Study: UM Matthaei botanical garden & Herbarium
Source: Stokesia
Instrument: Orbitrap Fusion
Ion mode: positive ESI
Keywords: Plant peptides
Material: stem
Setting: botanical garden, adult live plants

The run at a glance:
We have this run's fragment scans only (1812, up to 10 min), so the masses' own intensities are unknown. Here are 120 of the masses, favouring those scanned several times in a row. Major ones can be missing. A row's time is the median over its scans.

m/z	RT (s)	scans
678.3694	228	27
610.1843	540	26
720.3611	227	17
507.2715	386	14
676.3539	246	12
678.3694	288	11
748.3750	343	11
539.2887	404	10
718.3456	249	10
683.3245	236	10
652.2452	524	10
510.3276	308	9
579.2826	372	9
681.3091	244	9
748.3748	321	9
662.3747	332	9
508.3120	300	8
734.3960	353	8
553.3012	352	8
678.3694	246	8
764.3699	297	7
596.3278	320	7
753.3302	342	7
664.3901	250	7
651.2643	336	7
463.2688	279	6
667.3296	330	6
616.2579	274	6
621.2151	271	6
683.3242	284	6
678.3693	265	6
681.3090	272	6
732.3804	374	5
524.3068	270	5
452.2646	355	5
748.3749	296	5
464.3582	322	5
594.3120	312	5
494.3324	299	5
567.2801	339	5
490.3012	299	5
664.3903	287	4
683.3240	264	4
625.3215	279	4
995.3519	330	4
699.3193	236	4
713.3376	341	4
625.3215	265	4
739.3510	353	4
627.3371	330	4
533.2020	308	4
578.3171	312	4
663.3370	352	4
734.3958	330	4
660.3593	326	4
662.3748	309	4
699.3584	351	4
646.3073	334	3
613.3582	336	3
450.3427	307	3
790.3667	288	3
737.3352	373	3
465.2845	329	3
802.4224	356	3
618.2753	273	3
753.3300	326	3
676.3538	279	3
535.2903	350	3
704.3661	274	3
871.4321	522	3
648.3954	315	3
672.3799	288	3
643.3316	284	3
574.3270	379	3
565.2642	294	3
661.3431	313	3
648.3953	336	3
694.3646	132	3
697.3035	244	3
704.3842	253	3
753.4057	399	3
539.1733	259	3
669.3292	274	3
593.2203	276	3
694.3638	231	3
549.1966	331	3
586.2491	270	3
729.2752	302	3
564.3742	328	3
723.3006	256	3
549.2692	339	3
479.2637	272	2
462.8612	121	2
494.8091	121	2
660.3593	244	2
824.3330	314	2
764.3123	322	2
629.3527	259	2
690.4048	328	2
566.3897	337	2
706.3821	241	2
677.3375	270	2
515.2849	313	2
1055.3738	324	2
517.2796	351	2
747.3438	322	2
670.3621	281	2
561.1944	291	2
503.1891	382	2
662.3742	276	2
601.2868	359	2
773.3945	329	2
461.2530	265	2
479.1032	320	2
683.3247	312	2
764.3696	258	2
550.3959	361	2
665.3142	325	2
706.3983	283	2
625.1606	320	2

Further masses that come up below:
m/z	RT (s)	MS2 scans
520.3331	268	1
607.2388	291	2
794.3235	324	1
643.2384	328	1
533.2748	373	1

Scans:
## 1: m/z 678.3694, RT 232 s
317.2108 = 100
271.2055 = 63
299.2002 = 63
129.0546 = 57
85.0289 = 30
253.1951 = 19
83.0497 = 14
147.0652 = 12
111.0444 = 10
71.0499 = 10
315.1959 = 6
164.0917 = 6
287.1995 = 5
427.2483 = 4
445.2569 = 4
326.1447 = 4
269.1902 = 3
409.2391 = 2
Ion C32H56NO14+, likely [M+NH4]+ of C32H52O14; structure open. Class: Prenol lipids.
Assigned peaks: 317.2108 C20H29O3+; 315.1959 C20H27O3+; 299.2002 C20H27O2+; 287.1995 C19H27O2+; 271.2055 C19H27O+; 253.1951 C19H25+; 164.0917 C6H14NO4+; 147.0652 C6H11O4+; 129.0546 C6H9O3+; 111.0444 C6H7O2+; 85.0289 C4H5O2+; 83.0497 C5H7O+; 71.0499 C4H7O+

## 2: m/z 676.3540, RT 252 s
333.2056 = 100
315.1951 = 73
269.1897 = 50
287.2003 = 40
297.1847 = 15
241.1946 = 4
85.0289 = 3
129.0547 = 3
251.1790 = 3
Ion C32H54NO14+, likely [M+NH4]+ of C32H50O14; structure open. Class: Prenol lipids.
Assigned peaks: 333.2056 C20H29O4+; 315.1951 C20H27O3+; 297.1847 C20H25O2+; 287.2003 C19H27O2+; 269.1897 C19H25O+; 241.1946 C18H25+

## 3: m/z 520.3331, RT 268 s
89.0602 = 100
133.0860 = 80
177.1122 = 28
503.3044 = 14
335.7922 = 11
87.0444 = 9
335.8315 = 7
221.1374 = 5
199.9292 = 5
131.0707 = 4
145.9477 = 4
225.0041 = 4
Neutral formula C22H46O12 ([M+NH4]+); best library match undecaethylene glycol, SMILES OCCOCCOCCOCCOCCOCCOCCOCCOCCOCCOCCO. No standard was run, so an isomer is possible. Belongs to Organooxygen compounds.
Assigned peaks: 503.3044 C22H47O12+ (NH3 lost); 177.1122 C8H17O4+; 133.0860 C6H13O3+; 131.0707 C6H11O3+; 89.0602 C4H9O2+; 87.0444 C4H7O2+

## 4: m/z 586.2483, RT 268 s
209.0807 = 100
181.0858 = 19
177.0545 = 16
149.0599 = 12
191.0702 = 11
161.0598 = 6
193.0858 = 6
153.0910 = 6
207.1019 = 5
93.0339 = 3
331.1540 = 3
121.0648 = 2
Tentatively Citrusin B, COc1cc(C(O)C(CO)Oc2c(OC)cc(C=CCO)cc2OC)ccc1OC1OC(CO)C(O)C(O)C1O or a related isomer (C27H36O13, [M+NH4]+).
Ranked candidates for C27H36O13 [M+NH4]+: 0.30 Citrusin B, COc1cc(C(O)C(CO)Oc2c(OC)cc(C=CCO)cc2OC)ccc1OC1OC(CO)C(O)C(O)C1O; 0.11 Guaiacylglycerol beta-sinapyl ether 7-O-glucoside, COc1cc(C(OC2OC(CO)C(O)C(O)C2O)C(CO)Oc2c(OC)cc(C=CCO)cc2OC)ccc1O; 0.03 COc1cc(C(O)C(CO)Oc2c(OC)cc(C=CCOC3OC(CO)C(O)C(O)C3O)cc2OC)ccc1O; 0.56 other
Assigned peaks: 209.0807 C11H13O4+; 207.1019 C12H15O3+; 193.0858 C11H13O3+; 191.0702 C11H11O3+; 181.0858 C10H13O3+; 177.0545 C10H9O3+; 161.0598 C10H9O2+; 153.0910 C9H13O2+; 149.0599 C9H9O2+

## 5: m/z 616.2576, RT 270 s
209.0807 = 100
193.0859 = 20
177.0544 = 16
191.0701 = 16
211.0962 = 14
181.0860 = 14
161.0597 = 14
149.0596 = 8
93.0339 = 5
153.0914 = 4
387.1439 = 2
Tentatively COc1cc(C=CCO)cc(OC)c1OC(CO)C(O)c1cc(OC)c(OC2OC(CO)C(O)C(O)C2O)c(OC)c1 or a related isomer (C28H38O14, [M+NH4]+). Class: Lignan glycosides.
Ranked candidates for C28H38O14 [M+NH4]+: 0.11 COc1cc(C=CCO)cc(OC)c1OC(CO)C(O)c1cc(OC)c(OC2OC(CO)C(O)C(O)C2O)c(OC)c1; 0.09 COc1cc(C(O)C(COC2OC(CO)C(O)C(O)C2O)Oc2c(OC)cc(C=CCO)cc2OC)cc(OC)c1O; 0.04 COc1cc(C(O)C(CO)Oc2c(OC)cc(C=CCOC3OC(CO)C(O)C(O)C3O)cc2OC)cc(OC)c1O; 0.03 COc1cc(C(O)C(COC2C(O)OC(CO)C(O)C2O)Oc2c(OC)cc(C=CCO)cc2OC)cc(OC)c1O; 0.73 other
Assigned peaks: 211.0962 C11H15O4+; 209.0807 C11H13O4+; 193.0859 C11H13O3+; 191.0701 C11H11O3+; 181.0860 C10H13O3+; 177.0544 C10H9O3+; 161.0597 C10H9O2+; 153.0914 C9H13O2+; 149.0596 C9H9O2+; 93.0339 C6H5O+

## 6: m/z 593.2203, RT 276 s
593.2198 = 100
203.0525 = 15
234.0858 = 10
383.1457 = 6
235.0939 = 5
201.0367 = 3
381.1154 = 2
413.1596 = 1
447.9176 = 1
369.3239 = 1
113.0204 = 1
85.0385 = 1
Tentatively Rourinoside, COc1cc(C(OC2OC(CO)C(O)C(O)C2O)C(CO)Oc2c(OC)cc(CCCO)cc2OC)ccc1O or a related isomer (C27H38O13, [M+Na]+). Class: Lignan glycosides.
Ranked candidates for C27H38O13 [M+Na]+: 0.42 Rourinoside, COc1cc(C(OC2OC(CO)C(O)C(O)C2O)C(CO)Oc2c(OC)cc(CCCO)cc2OC)ccc1O; 0.58 other
Assigned peaks: 593.2198 precursor; 413.1596 C21H26NaO7+; 383.1457 C20H24NaO6+; 381.1154 C16H22NaO9+; 235.0939 C11H16NaO4+; 234.0858 C11H15NaO4+•; 203.0525 C6H12NaO6+; 201.0367 C6H10NaO6+; 113.0204 C3H6NaO3+

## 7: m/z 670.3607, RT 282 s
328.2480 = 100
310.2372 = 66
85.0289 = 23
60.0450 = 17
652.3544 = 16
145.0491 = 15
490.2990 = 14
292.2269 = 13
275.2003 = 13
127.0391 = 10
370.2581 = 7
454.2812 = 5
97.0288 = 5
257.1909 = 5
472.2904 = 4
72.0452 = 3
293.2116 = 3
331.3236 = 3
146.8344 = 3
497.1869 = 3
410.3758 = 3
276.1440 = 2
Tentatively O=C(CCCCCCCCCC1NC(CO)C(O)C1OC1OC(CO)C(O)C(O)C1O)CCCOC1OC(CO)C(O)C(O)C1O or a related isomer (C30H55NO15, [M+H]+).
Ranked candidates for C30H55NO15 [M+H]+: 0.17 O=C(CCCCCCCCCC1NC(CO)C(O)C1OC1OC(CO)C(O)C(O)C1O)CCCOC1OC(CO)C(O)C(O)C1O; 0.83 other
Assigned peaks: 652.3544 C30H54NO14+ (H2O lost); 490.2990 C24H44NO9+; 472.2904 C24H42NO8+; 370.2581 C20H36NO5+; 328.2480 C18H34NO4+; 310.2372 C18H32NO3+; 292.2269 C18H30NO2+; 275.2003 C18H27O2+; 257.1909 C18H25O+; 145.0491 C6H9O4+; 127.0391 C6H7O3+; 97.0288 C5H5O2+; 85.0289 C4H5O2+; 60.0450 C2H6NO+

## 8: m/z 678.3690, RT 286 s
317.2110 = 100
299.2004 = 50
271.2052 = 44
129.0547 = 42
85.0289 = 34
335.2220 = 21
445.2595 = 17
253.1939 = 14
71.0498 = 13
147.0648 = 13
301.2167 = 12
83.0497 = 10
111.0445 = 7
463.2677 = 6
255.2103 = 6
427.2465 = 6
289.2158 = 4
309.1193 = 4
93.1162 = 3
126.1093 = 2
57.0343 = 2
Ion C32H56NO14+, likely [M+NH4]+ of C32H52O14; structure open. Class: Prenol lipids.
Assigned peaks: 335.2220 C20H31O4+; 317.2110 C20H29O3+; 301.2167 C20H29O2+; 299.2004 C20H27O2+; 271.2052 C19H27O+; 255.2103 C19H27+; 147.0648 C6H11O4+; 129.0547 C6H9O3+; 111.0445 C6H7O2+; 85.0289 C4H5O2+; 83.0497 C5H7O+; 71.0498 C4H7O+

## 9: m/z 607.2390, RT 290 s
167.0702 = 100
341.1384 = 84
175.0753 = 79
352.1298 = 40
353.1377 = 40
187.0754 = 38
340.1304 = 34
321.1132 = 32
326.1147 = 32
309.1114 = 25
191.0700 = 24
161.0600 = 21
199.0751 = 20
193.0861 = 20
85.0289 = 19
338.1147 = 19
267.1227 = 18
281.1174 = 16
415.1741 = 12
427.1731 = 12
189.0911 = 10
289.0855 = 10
Tentatively Woorenoside II, COc1cc(C2Oc3c(OC)cc(C=CCOC4OC(CO)C(O)C(O)C4O)cc3C2COC(C)=O)cc(OC)c1OC or a related isomer (C30H38O13, [M+H]+). Class: 2-arylbenzofuran flavonoids.
Assigned peaks: 415.1741 C23H27O7+; 353.1377 C21H21O5+; 352.1298 C21H20O5+•; 341.1384 C20H21O5+; 340.1304 C20H20O5+•; 338.1147 C20H18O5+•; 326.1147 C19H18O5+•; 321.1132 C20H17O4+; 309.1114 C19H17O4+; 289.0855 C19H13O3+; 281.1174 C18H17O3+; 267.1227 C14H19O5+; 199.0751 C13H11O2+; 193.0861 C11H13O3+; 191.0700 C11H11O3+; 189.0911 C12H13O2+; 187.0754 C12H11O2+; 175.0753 C11H11O2+; 167.0702 C9H11O3+; 161.0600 C10H9O2+; 85.0289 C4H5O2+

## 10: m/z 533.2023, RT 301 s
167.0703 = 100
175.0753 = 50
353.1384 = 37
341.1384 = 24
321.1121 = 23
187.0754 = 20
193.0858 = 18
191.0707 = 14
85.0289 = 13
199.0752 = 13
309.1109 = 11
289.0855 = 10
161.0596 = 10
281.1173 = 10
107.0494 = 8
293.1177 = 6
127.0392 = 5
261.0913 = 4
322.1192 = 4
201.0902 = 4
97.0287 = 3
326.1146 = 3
Tentatively COc1cc(C2Oc3c(OC)cc(C=CCO)cc3C2COC2OC(CO)C(O)C(O)C2O)cc(OC)c1O or a related isomer (C27H34O12, [M+H-H2O]+). Class: 2-arylbenzofuran flavonoids.
Assigned peaks: 353.1384 C21H21O5+; 341.1384 C20H21O5+; 321.1121 C20H17O4+; 309.1109 C19H17O4+; 293.1177 C19H17O3+; 289.0855 C19H13O3+; 281.1173 C18H17O3+; 261.0913 C18H13O2+; 199.0752 C13H11O2+; 193.0858 C11H13O3+; 191.0707 C11H11O3+; 187.0754 C12H11O2+; 175.0753 C11H11O2+; 167.0703 C9H11O3+; 161.0596 C10H9O2+; 127.0392 C6H7O3+; 107.0494 C7H7O+; 85.0289 C4H5O2+

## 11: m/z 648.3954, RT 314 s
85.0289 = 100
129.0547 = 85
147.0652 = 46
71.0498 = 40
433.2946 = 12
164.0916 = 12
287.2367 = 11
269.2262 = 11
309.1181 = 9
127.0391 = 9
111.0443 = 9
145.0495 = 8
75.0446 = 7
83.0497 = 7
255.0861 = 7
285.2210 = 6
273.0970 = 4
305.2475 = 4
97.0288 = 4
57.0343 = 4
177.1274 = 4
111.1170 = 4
Tentatively CC1OC(OC2C(OCC3(C)CCCC4(C)C3CCC35CC(CCC34)C(O)(CO)C5)OC(CO)C(O)C2O)C(O)C(O)C1O or a related isomer (C32H54O12, [M+NH4]+). Class: Prenol lipids.
Ranked candidates for C32H54O12 [M+NH4]+: 0.22 CC1OC(OC2C(OCC3(C)CCCC4(C)C3CCC35CC(CCC34)C(O)(CO)C5)OC(CO)C(O)C2O)C(O)C(O)C1O; 0.78 other
Assigned peaks: 309.1181 C12H21O9+; 305.2475 C20H33O2+; 287.2367 C20H31O+; 285.2210 C20H29O+; 273.0970 C12H17O7+; 269.2262 C20H29+; 255.0861 C12H15O6+; 164.0916 C6H14NO4+; 147.0652 C6H11O4+; 145.0495 C6H9O4+; 129.0547 C6H9O3+; 127.0391 C6H7O3+; 111.0443 C6H7O2+; 85.0289 C4H5O2+; 83.0497 C5H7O+; 75.0446 C3H7O2+; 71.0498 C4H7O+

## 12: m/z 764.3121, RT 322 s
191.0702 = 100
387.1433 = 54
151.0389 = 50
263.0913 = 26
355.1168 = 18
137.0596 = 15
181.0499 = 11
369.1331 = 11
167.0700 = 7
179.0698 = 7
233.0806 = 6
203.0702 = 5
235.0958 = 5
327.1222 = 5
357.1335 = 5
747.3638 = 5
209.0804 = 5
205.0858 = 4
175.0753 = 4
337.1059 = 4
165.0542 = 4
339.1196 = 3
Tentatively COc1cc(C2OC(c3cc(OC)c(OC(CO)C(O)c4ccc(OC5OC(CO)C(O)C(O)C5O)c(OC)c4)c(OC)c3)C3COCC23)ccc1O or a related isomer (C37H46O16, [M+NH4]+). Class: Lignan glycosides.
Assigned peaks: 387.1433 C21H23O7+; 369.1331 C21H21O6+; 357.1335 C20H21O6+; 355.1168 C20H19O6+; 327.1222 C19H19O5+; 263.0913 C14H15O5+; 235.0958 C13H15O4+; 233.0806 C13H13O4+; 209.0804 C11H13O4+; 205.0858 C12H13O3+; 203.0702 C12H11O3+; 191.0702 C11H11O3+; 181.0499 C9H9O4+; 179.0698 C10H11O3+; 167.0700 C9H11O3+; 151.0389 C8H7O3+; 137.0596 C8H9O2+

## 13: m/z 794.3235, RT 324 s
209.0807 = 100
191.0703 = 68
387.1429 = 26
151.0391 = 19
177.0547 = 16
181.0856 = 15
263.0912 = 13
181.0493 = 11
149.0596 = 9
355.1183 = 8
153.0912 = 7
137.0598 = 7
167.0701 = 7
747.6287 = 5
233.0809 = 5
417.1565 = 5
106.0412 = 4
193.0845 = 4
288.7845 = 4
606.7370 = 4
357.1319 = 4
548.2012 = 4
Tentatively COc1cc(C(O)C(CO)Oc2c(OC)cc(C3OC(c4cc(OC)c(O)c(OC)c4)C4COCC34)cc2OC)ccc1OC1OC(CO)C(O)C(O)C1O or a related isomer (C38H48O17, [M+NH4]+). Class: Lignan glycosides.
Assigned peaks: 417.1565 C22H25O8+; 387.1429 C21H23O7+; 355.1183 C20H19O6+; 263.0912 C14H15O5+; 233.0809 C13H13O4+; 209.0807 C11H13O4+; 191.0703 C11H11O3+; 181.0856 C10H13O3+; 181.0493 C9H9O4+; 177.0547 C10H9O3+; 167.0701 C9H11O3+; 153.0912 C9H13O2+; 151.0391 C8H7O3+; 149.0596 C9H9O2+; 137.0598 C8H9O2+

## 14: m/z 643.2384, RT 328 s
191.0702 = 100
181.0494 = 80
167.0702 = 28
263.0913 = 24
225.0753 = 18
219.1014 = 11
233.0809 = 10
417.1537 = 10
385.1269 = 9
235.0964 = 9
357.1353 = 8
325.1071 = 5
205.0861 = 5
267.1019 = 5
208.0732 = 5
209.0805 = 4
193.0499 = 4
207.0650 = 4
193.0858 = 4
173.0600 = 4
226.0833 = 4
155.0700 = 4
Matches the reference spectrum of HDPP-syringaresinol. Formula C33H38O13, ion [M+H]+, structure c1(O)c(OC)cc(C2OCC3C(c4cc(OC)c(OC(CO)C(=O)c5cc(OC)c(O)c(OC)c5)c(OC)c4)OCC23)cc1OC.
Assigned peaks: 417.1537 C22H25O8+; 385.1269 C21H21O7+; 357.1353 C20H21O6+; 325.1071 C19H17O5+; 267.1019 C17H15O3+; 263.0913 C14H15O5+; 235.0964 C13H15O4+; 233.0809 C13H13O4+; 225.0753 C11H13O5+; 219.1014 C13H15O3+; 209.0805 C11H13O4+; 207.0650 C11H11O4+; 205.0861 C12H13O3+; 193.0858 C11H13O3+; 193.0499 C10H9O4+; 191.0702 C11H11O3+; 181.0494 C9H9O4+; 173.0600 C11H9O2+; 167.0702 C9H11O3+; 155.0700 C8H11O3+

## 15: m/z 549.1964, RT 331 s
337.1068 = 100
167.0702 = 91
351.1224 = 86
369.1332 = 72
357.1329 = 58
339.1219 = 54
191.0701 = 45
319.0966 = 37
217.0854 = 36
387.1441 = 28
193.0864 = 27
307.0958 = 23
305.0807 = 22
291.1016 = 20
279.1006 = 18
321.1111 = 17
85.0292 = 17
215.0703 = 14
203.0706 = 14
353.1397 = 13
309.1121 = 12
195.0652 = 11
Tentatively COc1cc(C2Oc3c(OC)cc(C=CC=O)cc3C2COC2OC(CO)C(O)C(O)C2O)cc(OC)c1O or a related isomer (C27H32O12, [M+H]+). Class: 2-arylbenzofuran flavonoids.
Ranked candidates for C27H32O12 [M+H]+: 0.27 COc1cc(C2Oc3c(OC)cc(C=CC=O)cc3C2COC2OC(CO)C(O)C(O)C2O)cc(OC)c1O; 0.73 other
Assigned peaks: 387.1441 C21H23O7+; 369.1332 C21H21O6+; 357.1329 C20H21O6+; 353.1397 C21H21O5+; 351.1224 C21H19O5+; 339.1219 C20H19O5+; 337.1068 C20H17O5+; 321.1111 C20H17O4+; 309.1121 C19H17O4+; 307.0958 C19H15O4+; 291.1016 C19H15O3+; 279.1006 C18H15O3+; 217.0854 C13H13O3+; 215.0703 C13H11O3+; 203.0706 C12H11O3+; 195.0652 C10H11O4+; 193.0864 C11H13O3+; 191.0701 C11H11O3+; 167.0702 C9H11O3+; 85.0292 C4H5O2+

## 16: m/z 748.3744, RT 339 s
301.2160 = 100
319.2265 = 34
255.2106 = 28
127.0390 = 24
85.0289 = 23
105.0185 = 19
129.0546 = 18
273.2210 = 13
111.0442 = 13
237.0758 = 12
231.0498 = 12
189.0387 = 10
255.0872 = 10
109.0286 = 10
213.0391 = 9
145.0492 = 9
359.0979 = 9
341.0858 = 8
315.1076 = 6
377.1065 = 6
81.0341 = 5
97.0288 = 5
Ion C35H58NO16+, likely [M+NH4]+ of C35H54O16; structure open. Class: Prenol lipids.
Assigned peaks: 377.1065 C15H21O11+; 359.0979 C15H19O10+; 341.0858 C15H17O9+; 319.2265 C20H31O3+; 315.1076 C14H19O8+; 301.2160 C20H29O2+; 273.2210 C19H29O+; 255.2106 C19H27+; 255.0872 C12H15O6+; 237.0758 C12H13O5+; 231.0498 C9H11O7+; 213.0391 C9H9O6+; 189.0387 C7H9O6+; 145.0492 C6H9O4+; 129.0546 C6H9O3+; 127.0390 C6H7O3+; 111.0442 C6H7O2+; 109.0286 C6H5O2+; 105.0185 C3H5O4+; 97.0288 C5H5O2+; 85.0289 C4H5O2+; 81.0341 C5H5O+

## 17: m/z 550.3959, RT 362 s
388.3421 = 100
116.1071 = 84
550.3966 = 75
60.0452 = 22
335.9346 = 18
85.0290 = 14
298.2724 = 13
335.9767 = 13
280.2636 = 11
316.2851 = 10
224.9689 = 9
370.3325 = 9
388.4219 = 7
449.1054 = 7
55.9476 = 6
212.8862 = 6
A weak lead: HexCer 22:0;O3, C28H55NO9, [M+H]+.
Assigned peaks: 550.3966 precursor; 388.3421 C22H46NO4+; 370.3325 C22H44NO3+; 316.2851 C18H38NO3+; 280.2636 C18H34NO+; 116.1071 C6H14NO+; 85.0290 C4H5O2+; 60.0452 C2H6NO+

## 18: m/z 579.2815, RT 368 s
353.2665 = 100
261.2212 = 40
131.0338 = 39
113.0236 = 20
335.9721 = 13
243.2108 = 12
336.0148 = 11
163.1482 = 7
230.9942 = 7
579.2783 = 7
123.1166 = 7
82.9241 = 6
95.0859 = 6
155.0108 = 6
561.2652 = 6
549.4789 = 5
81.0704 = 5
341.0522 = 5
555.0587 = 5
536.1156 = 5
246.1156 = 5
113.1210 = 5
Likely the lipid SQMG 16:0 (C25H48O11S, [M+Na]+).
Assigned peaks: 579.2783 precursor; 353.2665 C19H38NaO4+; 341.0522 C9H18NaO10S+; 261.2212 C18H29O+; 243.2108 C18H27+; 230.9942 C6H8NaO6S+; 163.1482 C12H19+; 131.0338 C5H7O4+; 123.1166 C9H15+; 113.0236 C5H5O3+; 95.0859 C7H11+; 81.0704 C6H9+

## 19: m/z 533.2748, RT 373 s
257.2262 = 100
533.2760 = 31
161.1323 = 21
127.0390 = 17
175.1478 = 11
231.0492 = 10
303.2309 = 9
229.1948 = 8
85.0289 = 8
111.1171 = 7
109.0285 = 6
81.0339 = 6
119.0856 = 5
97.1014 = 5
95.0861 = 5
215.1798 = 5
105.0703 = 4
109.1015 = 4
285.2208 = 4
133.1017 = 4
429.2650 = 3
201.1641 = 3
Tentatively C=C1CC23CCC4C(C)(C(=O)OC5OC(COC(=O)CC(=O)O)C(O)C(O)C5O)CCCC4(C)C2CCC1C3 or a related isomer (C29H42O10, [M+H-H2O]+).
Ranked candidates for C29H42O10 [M+H-H2O]+: 0.42 C=C1CC23CCC4C(C)(C(=O)OC5OC(COC(=O)CC(=O)O)C(O)C(O)C5O)CCCC4(C)C2CCC1C3; 0.06 C=C1CC23CCC4C(C)(C(=O)OC5OC(CO)C(O)C(O)C5OC(=O)CC(=O)O)CCCC4(C)C2CCC1C3; 0.52 other
Assigned peaks: 533.2760 precursor; 303.2309 C20H31O2+; 257.2262 C19H29+; 231.0492 C9H11O7+; 229.1948 C17H25+; 215.1798 C16H23+; 175.1478 C13H19+; 161.1323 C12H17+; 127.0390 C6H7O3+; 119.0856 C9H11+; 111.1171 C8H15+; 109.1015 C8H13+; 109.0285 C6H5O2+; 105.0703 C8H9+; 97.1014 C7H13+; 95.0861 C7H11+; 85.0289 C4H5O2+; 81.0339 C5H5O+

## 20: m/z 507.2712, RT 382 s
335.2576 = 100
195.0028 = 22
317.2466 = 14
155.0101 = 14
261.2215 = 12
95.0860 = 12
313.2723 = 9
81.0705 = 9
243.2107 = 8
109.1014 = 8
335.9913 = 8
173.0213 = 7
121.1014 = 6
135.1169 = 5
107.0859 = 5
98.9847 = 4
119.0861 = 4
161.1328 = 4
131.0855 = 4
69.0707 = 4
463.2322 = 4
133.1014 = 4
Likely the lipid LPG 18:3 (C24H43O9P, [M+H]+).
Assigned peaks: 335.2576 C21H35O3+; 317.2466 C21H33O2+; 261.2215 C18H29O+; 243.2107 C18H27+; 173.0213 C3H10O6P+; 161.1328 C12H17+; 155.0101 C3H8O5P+; 135.1169 C10H15+; 131.0855 C10H11+; 121.1014 C9H13+; 119.0861 C9H11+; 109.1014 C8H13+; 107.0859 C8H11+; 98.9847 H4O4P+; 95.0860 C7H11+; 81.0705 C6H9+

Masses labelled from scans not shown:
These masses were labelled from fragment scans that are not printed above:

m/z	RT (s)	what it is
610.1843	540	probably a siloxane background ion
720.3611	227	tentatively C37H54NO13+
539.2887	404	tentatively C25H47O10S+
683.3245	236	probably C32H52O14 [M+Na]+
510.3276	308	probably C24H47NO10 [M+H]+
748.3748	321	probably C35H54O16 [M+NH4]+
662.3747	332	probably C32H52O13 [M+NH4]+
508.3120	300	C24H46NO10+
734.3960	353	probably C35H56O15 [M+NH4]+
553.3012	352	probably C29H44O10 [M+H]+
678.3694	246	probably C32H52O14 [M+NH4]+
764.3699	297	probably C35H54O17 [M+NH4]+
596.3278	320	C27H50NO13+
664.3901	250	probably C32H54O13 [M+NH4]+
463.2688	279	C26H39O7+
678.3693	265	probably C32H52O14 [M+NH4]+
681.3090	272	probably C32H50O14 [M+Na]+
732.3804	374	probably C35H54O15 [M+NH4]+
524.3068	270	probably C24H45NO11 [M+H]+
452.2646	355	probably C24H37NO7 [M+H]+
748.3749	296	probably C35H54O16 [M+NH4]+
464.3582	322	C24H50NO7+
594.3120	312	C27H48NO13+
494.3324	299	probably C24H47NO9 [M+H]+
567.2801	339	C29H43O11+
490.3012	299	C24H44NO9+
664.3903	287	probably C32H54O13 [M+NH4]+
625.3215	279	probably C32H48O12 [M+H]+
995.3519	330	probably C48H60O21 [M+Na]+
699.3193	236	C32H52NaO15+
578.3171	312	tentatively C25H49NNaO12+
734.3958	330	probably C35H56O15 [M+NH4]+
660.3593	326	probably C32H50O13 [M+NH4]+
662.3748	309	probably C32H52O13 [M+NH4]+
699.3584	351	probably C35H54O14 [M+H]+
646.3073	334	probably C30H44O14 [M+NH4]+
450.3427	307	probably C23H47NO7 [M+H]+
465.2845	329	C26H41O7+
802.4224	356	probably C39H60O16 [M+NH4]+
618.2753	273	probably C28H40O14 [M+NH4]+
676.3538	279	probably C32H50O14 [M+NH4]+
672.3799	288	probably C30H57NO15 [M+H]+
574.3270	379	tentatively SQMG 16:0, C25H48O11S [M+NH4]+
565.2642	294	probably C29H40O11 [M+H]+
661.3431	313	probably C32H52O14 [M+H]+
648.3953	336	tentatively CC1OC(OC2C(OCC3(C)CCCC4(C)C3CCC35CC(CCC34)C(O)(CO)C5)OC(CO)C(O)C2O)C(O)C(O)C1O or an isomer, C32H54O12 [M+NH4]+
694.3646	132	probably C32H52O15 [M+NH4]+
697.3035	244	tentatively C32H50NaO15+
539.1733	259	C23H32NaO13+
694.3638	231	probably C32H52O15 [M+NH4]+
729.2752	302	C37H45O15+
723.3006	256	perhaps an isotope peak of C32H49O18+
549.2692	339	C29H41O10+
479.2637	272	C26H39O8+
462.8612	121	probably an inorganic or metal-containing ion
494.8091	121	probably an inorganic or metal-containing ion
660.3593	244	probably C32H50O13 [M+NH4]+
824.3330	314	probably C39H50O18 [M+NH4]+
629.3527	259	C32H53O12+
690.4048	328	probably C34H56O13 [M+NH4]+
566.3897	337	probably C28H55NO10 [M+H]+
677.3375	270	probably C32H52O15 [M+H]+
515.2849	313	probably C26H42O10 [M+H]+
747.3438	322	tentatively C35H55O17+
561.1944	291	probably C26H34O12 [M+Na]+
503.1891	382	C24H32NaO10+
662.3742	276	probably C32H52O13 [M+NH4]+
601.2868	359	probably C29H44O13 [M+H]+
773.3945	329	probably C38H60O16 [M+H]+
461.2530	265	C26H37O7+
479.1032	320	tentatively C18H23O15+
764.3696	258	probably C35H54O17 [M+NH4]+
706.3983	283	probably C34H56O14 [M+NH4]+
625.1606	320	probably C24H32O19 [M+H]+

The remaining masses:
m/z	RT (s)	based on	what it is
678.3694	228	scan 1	probably C32H52O14 [M+NH4]+
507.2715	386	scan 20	likely LPG 18:3, C24H43O9P [M+H]+
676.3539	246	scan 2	probably C32H50O14 [M+NH4]+
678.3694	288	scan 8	probably C32H52O14 [M+NH4]+
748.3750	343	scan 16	probably C35H54O16 [M+NH4]+
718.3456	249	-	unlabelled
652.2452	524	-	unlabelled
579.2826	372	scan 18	likely SQMG 16:0, C25H48O11S [M+Na]+
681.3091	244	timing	probably [M+Na]+ of the molecule that gives 676.3539 (C32H50O14)
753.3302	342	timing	probably [M+Na]+ of the molecule that gives 748.3750 (C35H54O16)
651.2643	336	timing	probably [M+Na]+ of the molecule that gives 646.3073 (C30H44O14)
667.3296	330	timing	probably [M+Na]+ of the molecule that gives 662.3747 (C32H52O13)
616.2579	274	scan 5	tentatively COc1cc(C=CCO)cc(OC)c1OC(CO)C(O)c1cc(OC)c(OC2OC(CO)C(O)C(O)C2O)c(OC)c1 or an isomer, C28H38O14 [M+NH4]+
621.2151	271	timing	probably [M+Na]+ of the molecule that gives 616.2579 (C28H38O14)
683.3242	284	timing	probably [M+Na]+ of the molecule that gives 678.3694 (C32H52O14)
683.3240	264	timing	probably [M+Na]+ of the molecule that gives 678.3693 (C32H52O14)
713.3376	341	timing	probably [M+H-H2O]+ of the molecule that gives 748.3750 (C35H54O16)
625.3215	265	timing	probably [M+H-2H2O]+ of the molecule that gives 678.3693 (C32H52O14)
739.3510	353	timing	probably [M+Na]+ of the molecule that gives 734.3960 (C35H56O15)
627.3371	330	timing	probably [M+H-H2O]+ of the molecule that gives 662.3747 (C32H52O13)
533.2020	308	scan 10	tentatively COc1cc(C2Oc3c(OC)cc(C=CCO)cc3C2COC2OC(CO)C(O)C(O)C2O)cc(OC)c1O or an isomer, C27H34O12 [M+H-H2O]+
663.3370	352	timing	probably [M+H-2H2O]+ of the molecule that gives 699.3584 (C35H54O14)
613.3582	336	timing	probably [M+H-H2O]+ of the molecule that gives 648.3953 (C32H54O12)
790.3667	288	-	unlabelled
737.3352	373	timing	probably [M+Na]+ of the molecule that gives 732.3804 (C35H54O15)
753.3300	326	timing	probably [M+Na]+ of the molecule that gives 748.3748 (C35H54O16)
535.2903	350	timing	probably [M+H-H2O]+ of the molecule that gives 553.3012 (C29H44O10)
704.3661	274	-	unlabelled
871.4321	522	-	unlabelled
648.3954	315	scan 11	tentatively CC1OC(OC2C(OCC3(C)CCCC4(C)C3CCC35CC(CCC34)C(O)(CO)C5)OC(CO)C(O)C2O)C(O)C(O)C1O or an isomer, C32H54O12 [M+NH4]+
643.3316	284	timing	probably [M+H-H2O]+ of the molecule that gives 678.3694 (C32H52O14)
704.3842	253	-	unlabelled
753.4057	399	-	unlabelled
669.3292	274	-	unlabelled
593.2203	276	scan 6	tentatively Rourinoside or an isomer, C27H38O13 [M+Na]+
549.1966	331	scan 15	tentatively COc1cc(C2Oc3c(OC)cc(C=CC=O)cc3C2COC2OC(CO)C(O)C(O)C2O)cc(OC)c1O or an isomer, C27H32O12 [M+H]+
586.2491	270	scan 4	tentatively Citrusin B or an isomer, C27H36O13 [M+NH4]+
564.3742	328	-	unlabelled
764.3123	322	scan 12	tentatively COc1cc(C2OC(c3cc(OC)c(OC(CO)C(O)c4ccc(OC5OC(CO)C(O)C(O)C5O)c(OC)c4)c(OC)c3)C3COCC23)ccc1O or an isomer, C37H46O16 [M+NH4]+
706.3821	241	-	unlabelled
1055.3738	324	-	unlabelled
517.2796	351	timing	probably [M+H-2H2O]+ of the molecule that gives 553.3012 (C29H44O10)
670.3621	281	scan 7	tentatively O=C(CCCCCCCCCC1NC(CO)C(O)C1OC1OC(CO)C(O)C(O)C1O)CCCOC1OC(CO)C(O)C(O)C1O or an isomer, C30H55NO15 [M+H]+
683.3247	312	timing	probably [M+Na]+ of the molecule that gives 661.3431 (C32H52O14)
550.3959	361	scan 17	tentatively HexCer 22:0;O3, C28H55NO9 [M+H]+
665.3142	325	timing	probably [M+Na]+ of the molecule that gives 660.3593 (C32H50O13)
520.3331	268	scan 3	putatively undecaethylene glycol, C22H46O12 [M+NH4]+, usually a lab contaminant
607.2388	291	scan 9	tentatively Woorenoside II or an isomer, C30H38O13 [M+H]+
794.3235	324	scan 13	tentatively COc1cc(C(O)C(CO)Oc2c(OC)cc(C3OC(c4cc(OC)c(O)c(OC)c4)C4COCC34)cc2OC)ccc1OC1OC(CO)C(O)C(O)C1O or an isomer, C38H48O17 [M+NH4]+
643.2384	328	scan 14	putatively HDPP-syringaresinol, C33H38O13 [M+H]+
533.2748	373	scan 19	tentatively C=C1CC23CCC4C(C)(C(=O)OC5OC(COC(=O)CC(=O)O)C(O)C(O)C5O)CCCC4(C)C2CCC1C3 or an isomer, C29H42O10 [M+H-H2O]+

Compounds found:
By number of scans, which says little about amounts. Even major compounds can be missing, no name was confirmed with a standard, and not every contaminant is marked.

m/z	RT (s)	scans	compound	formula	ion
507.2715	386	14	likely LPG 18:3	C24H43O9P	[M+H]+
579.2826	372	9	likely SQMG 16:0	C25H48O11S	[M+Na]+
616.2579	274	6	tentatively COc1cc(C=CCO)cc(OC)c1OC(CO)C(O)c1cc(OC)c(OC2OC(CO)C(O)C(O)C2O)c(OC)c1 or an isomer	C28H38O14	[M+NH4]+
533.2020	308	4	tentatively COc1cc(C2Oc3c(OC)cc(C=CCO)cc3C2COC2OC(CO)C(O)C(O)C2O)cc(OC)c1O or an isomer	C27H34O12	[M+H-H2O]+
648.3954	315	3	tentatively CC1OC(OC2C(OCC3(C)CCCC4(C)C3CCC35CC(CCC34)C(O)(CO)C5)OC(CO)C(O)C2O)C(O)C(O)C1O or an isomer	C32H54O12	[M+NH4]+
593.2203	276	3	tentatively Rourinoside or an isomer	C27H38O13	[M+Na]+
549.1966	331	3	tentatively COc1cc(C2Oc3c(OC)cc(C=CC=O)cc3C2COC2OC(CO)C(O)C(O)C2O)cc(OC)c1O or an isomer	C27H32O12	[M+H]+
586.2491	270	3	tentatively Citrusin B or an isomer	C27H36O13	[M+NH4]+
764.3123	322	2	tentatively COc1cc(C2OC(c3cc(OC)c(OC(CO)C(O)c4ccc(OC5OC(CO)C(O)C(O)C5O)c(OC)c4)c(OC)c3)C3COCC23)ccc1O or an isomer	C37H46O16	[M+NH4]+
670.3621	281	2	tentatively O=C(CCCCCCCCCC1NC(CO)C(O)C1OC1OC(CO)C(O)C(O)C1O)CCCOC1OC(CO)C(O)C(O)C1O or an isomer	C30H55NO15	[M+H]+
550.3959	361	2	tentatively HexCer 22:0;O3	C28H55NO9	[M+H]+
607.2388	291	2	tentatively Woorenoside II or an isomer	C30H38O13	[M+H]+
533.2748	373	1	tentatively C=C1CC23CCC4C(C)(C(=O)OC5OC(COC(=O)CC(=O)O)C(O)C(O)C5O)CCCC4(C)C2CCC1C3 or an isomer	C29H42O10	[M+H-H2O]+
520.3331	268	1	putatively undecaethylene glycol, usually a lab contaminant	C22H46O12	[M+NH4]+
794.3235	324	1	tentatively COc1cc(C(O)C(CO)Oc2c(OC)cc(C3OC(c4cc(OC)c(O)c(OC)c4)C4COCC34)cc2OC)ccc1OC1OC(CO)C(O)C(O)C1O or an isomer	C38H48O17	[M+NH4]+
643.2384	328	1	putatively HDPP-syringaresinol	C33H38O13	[M+H]+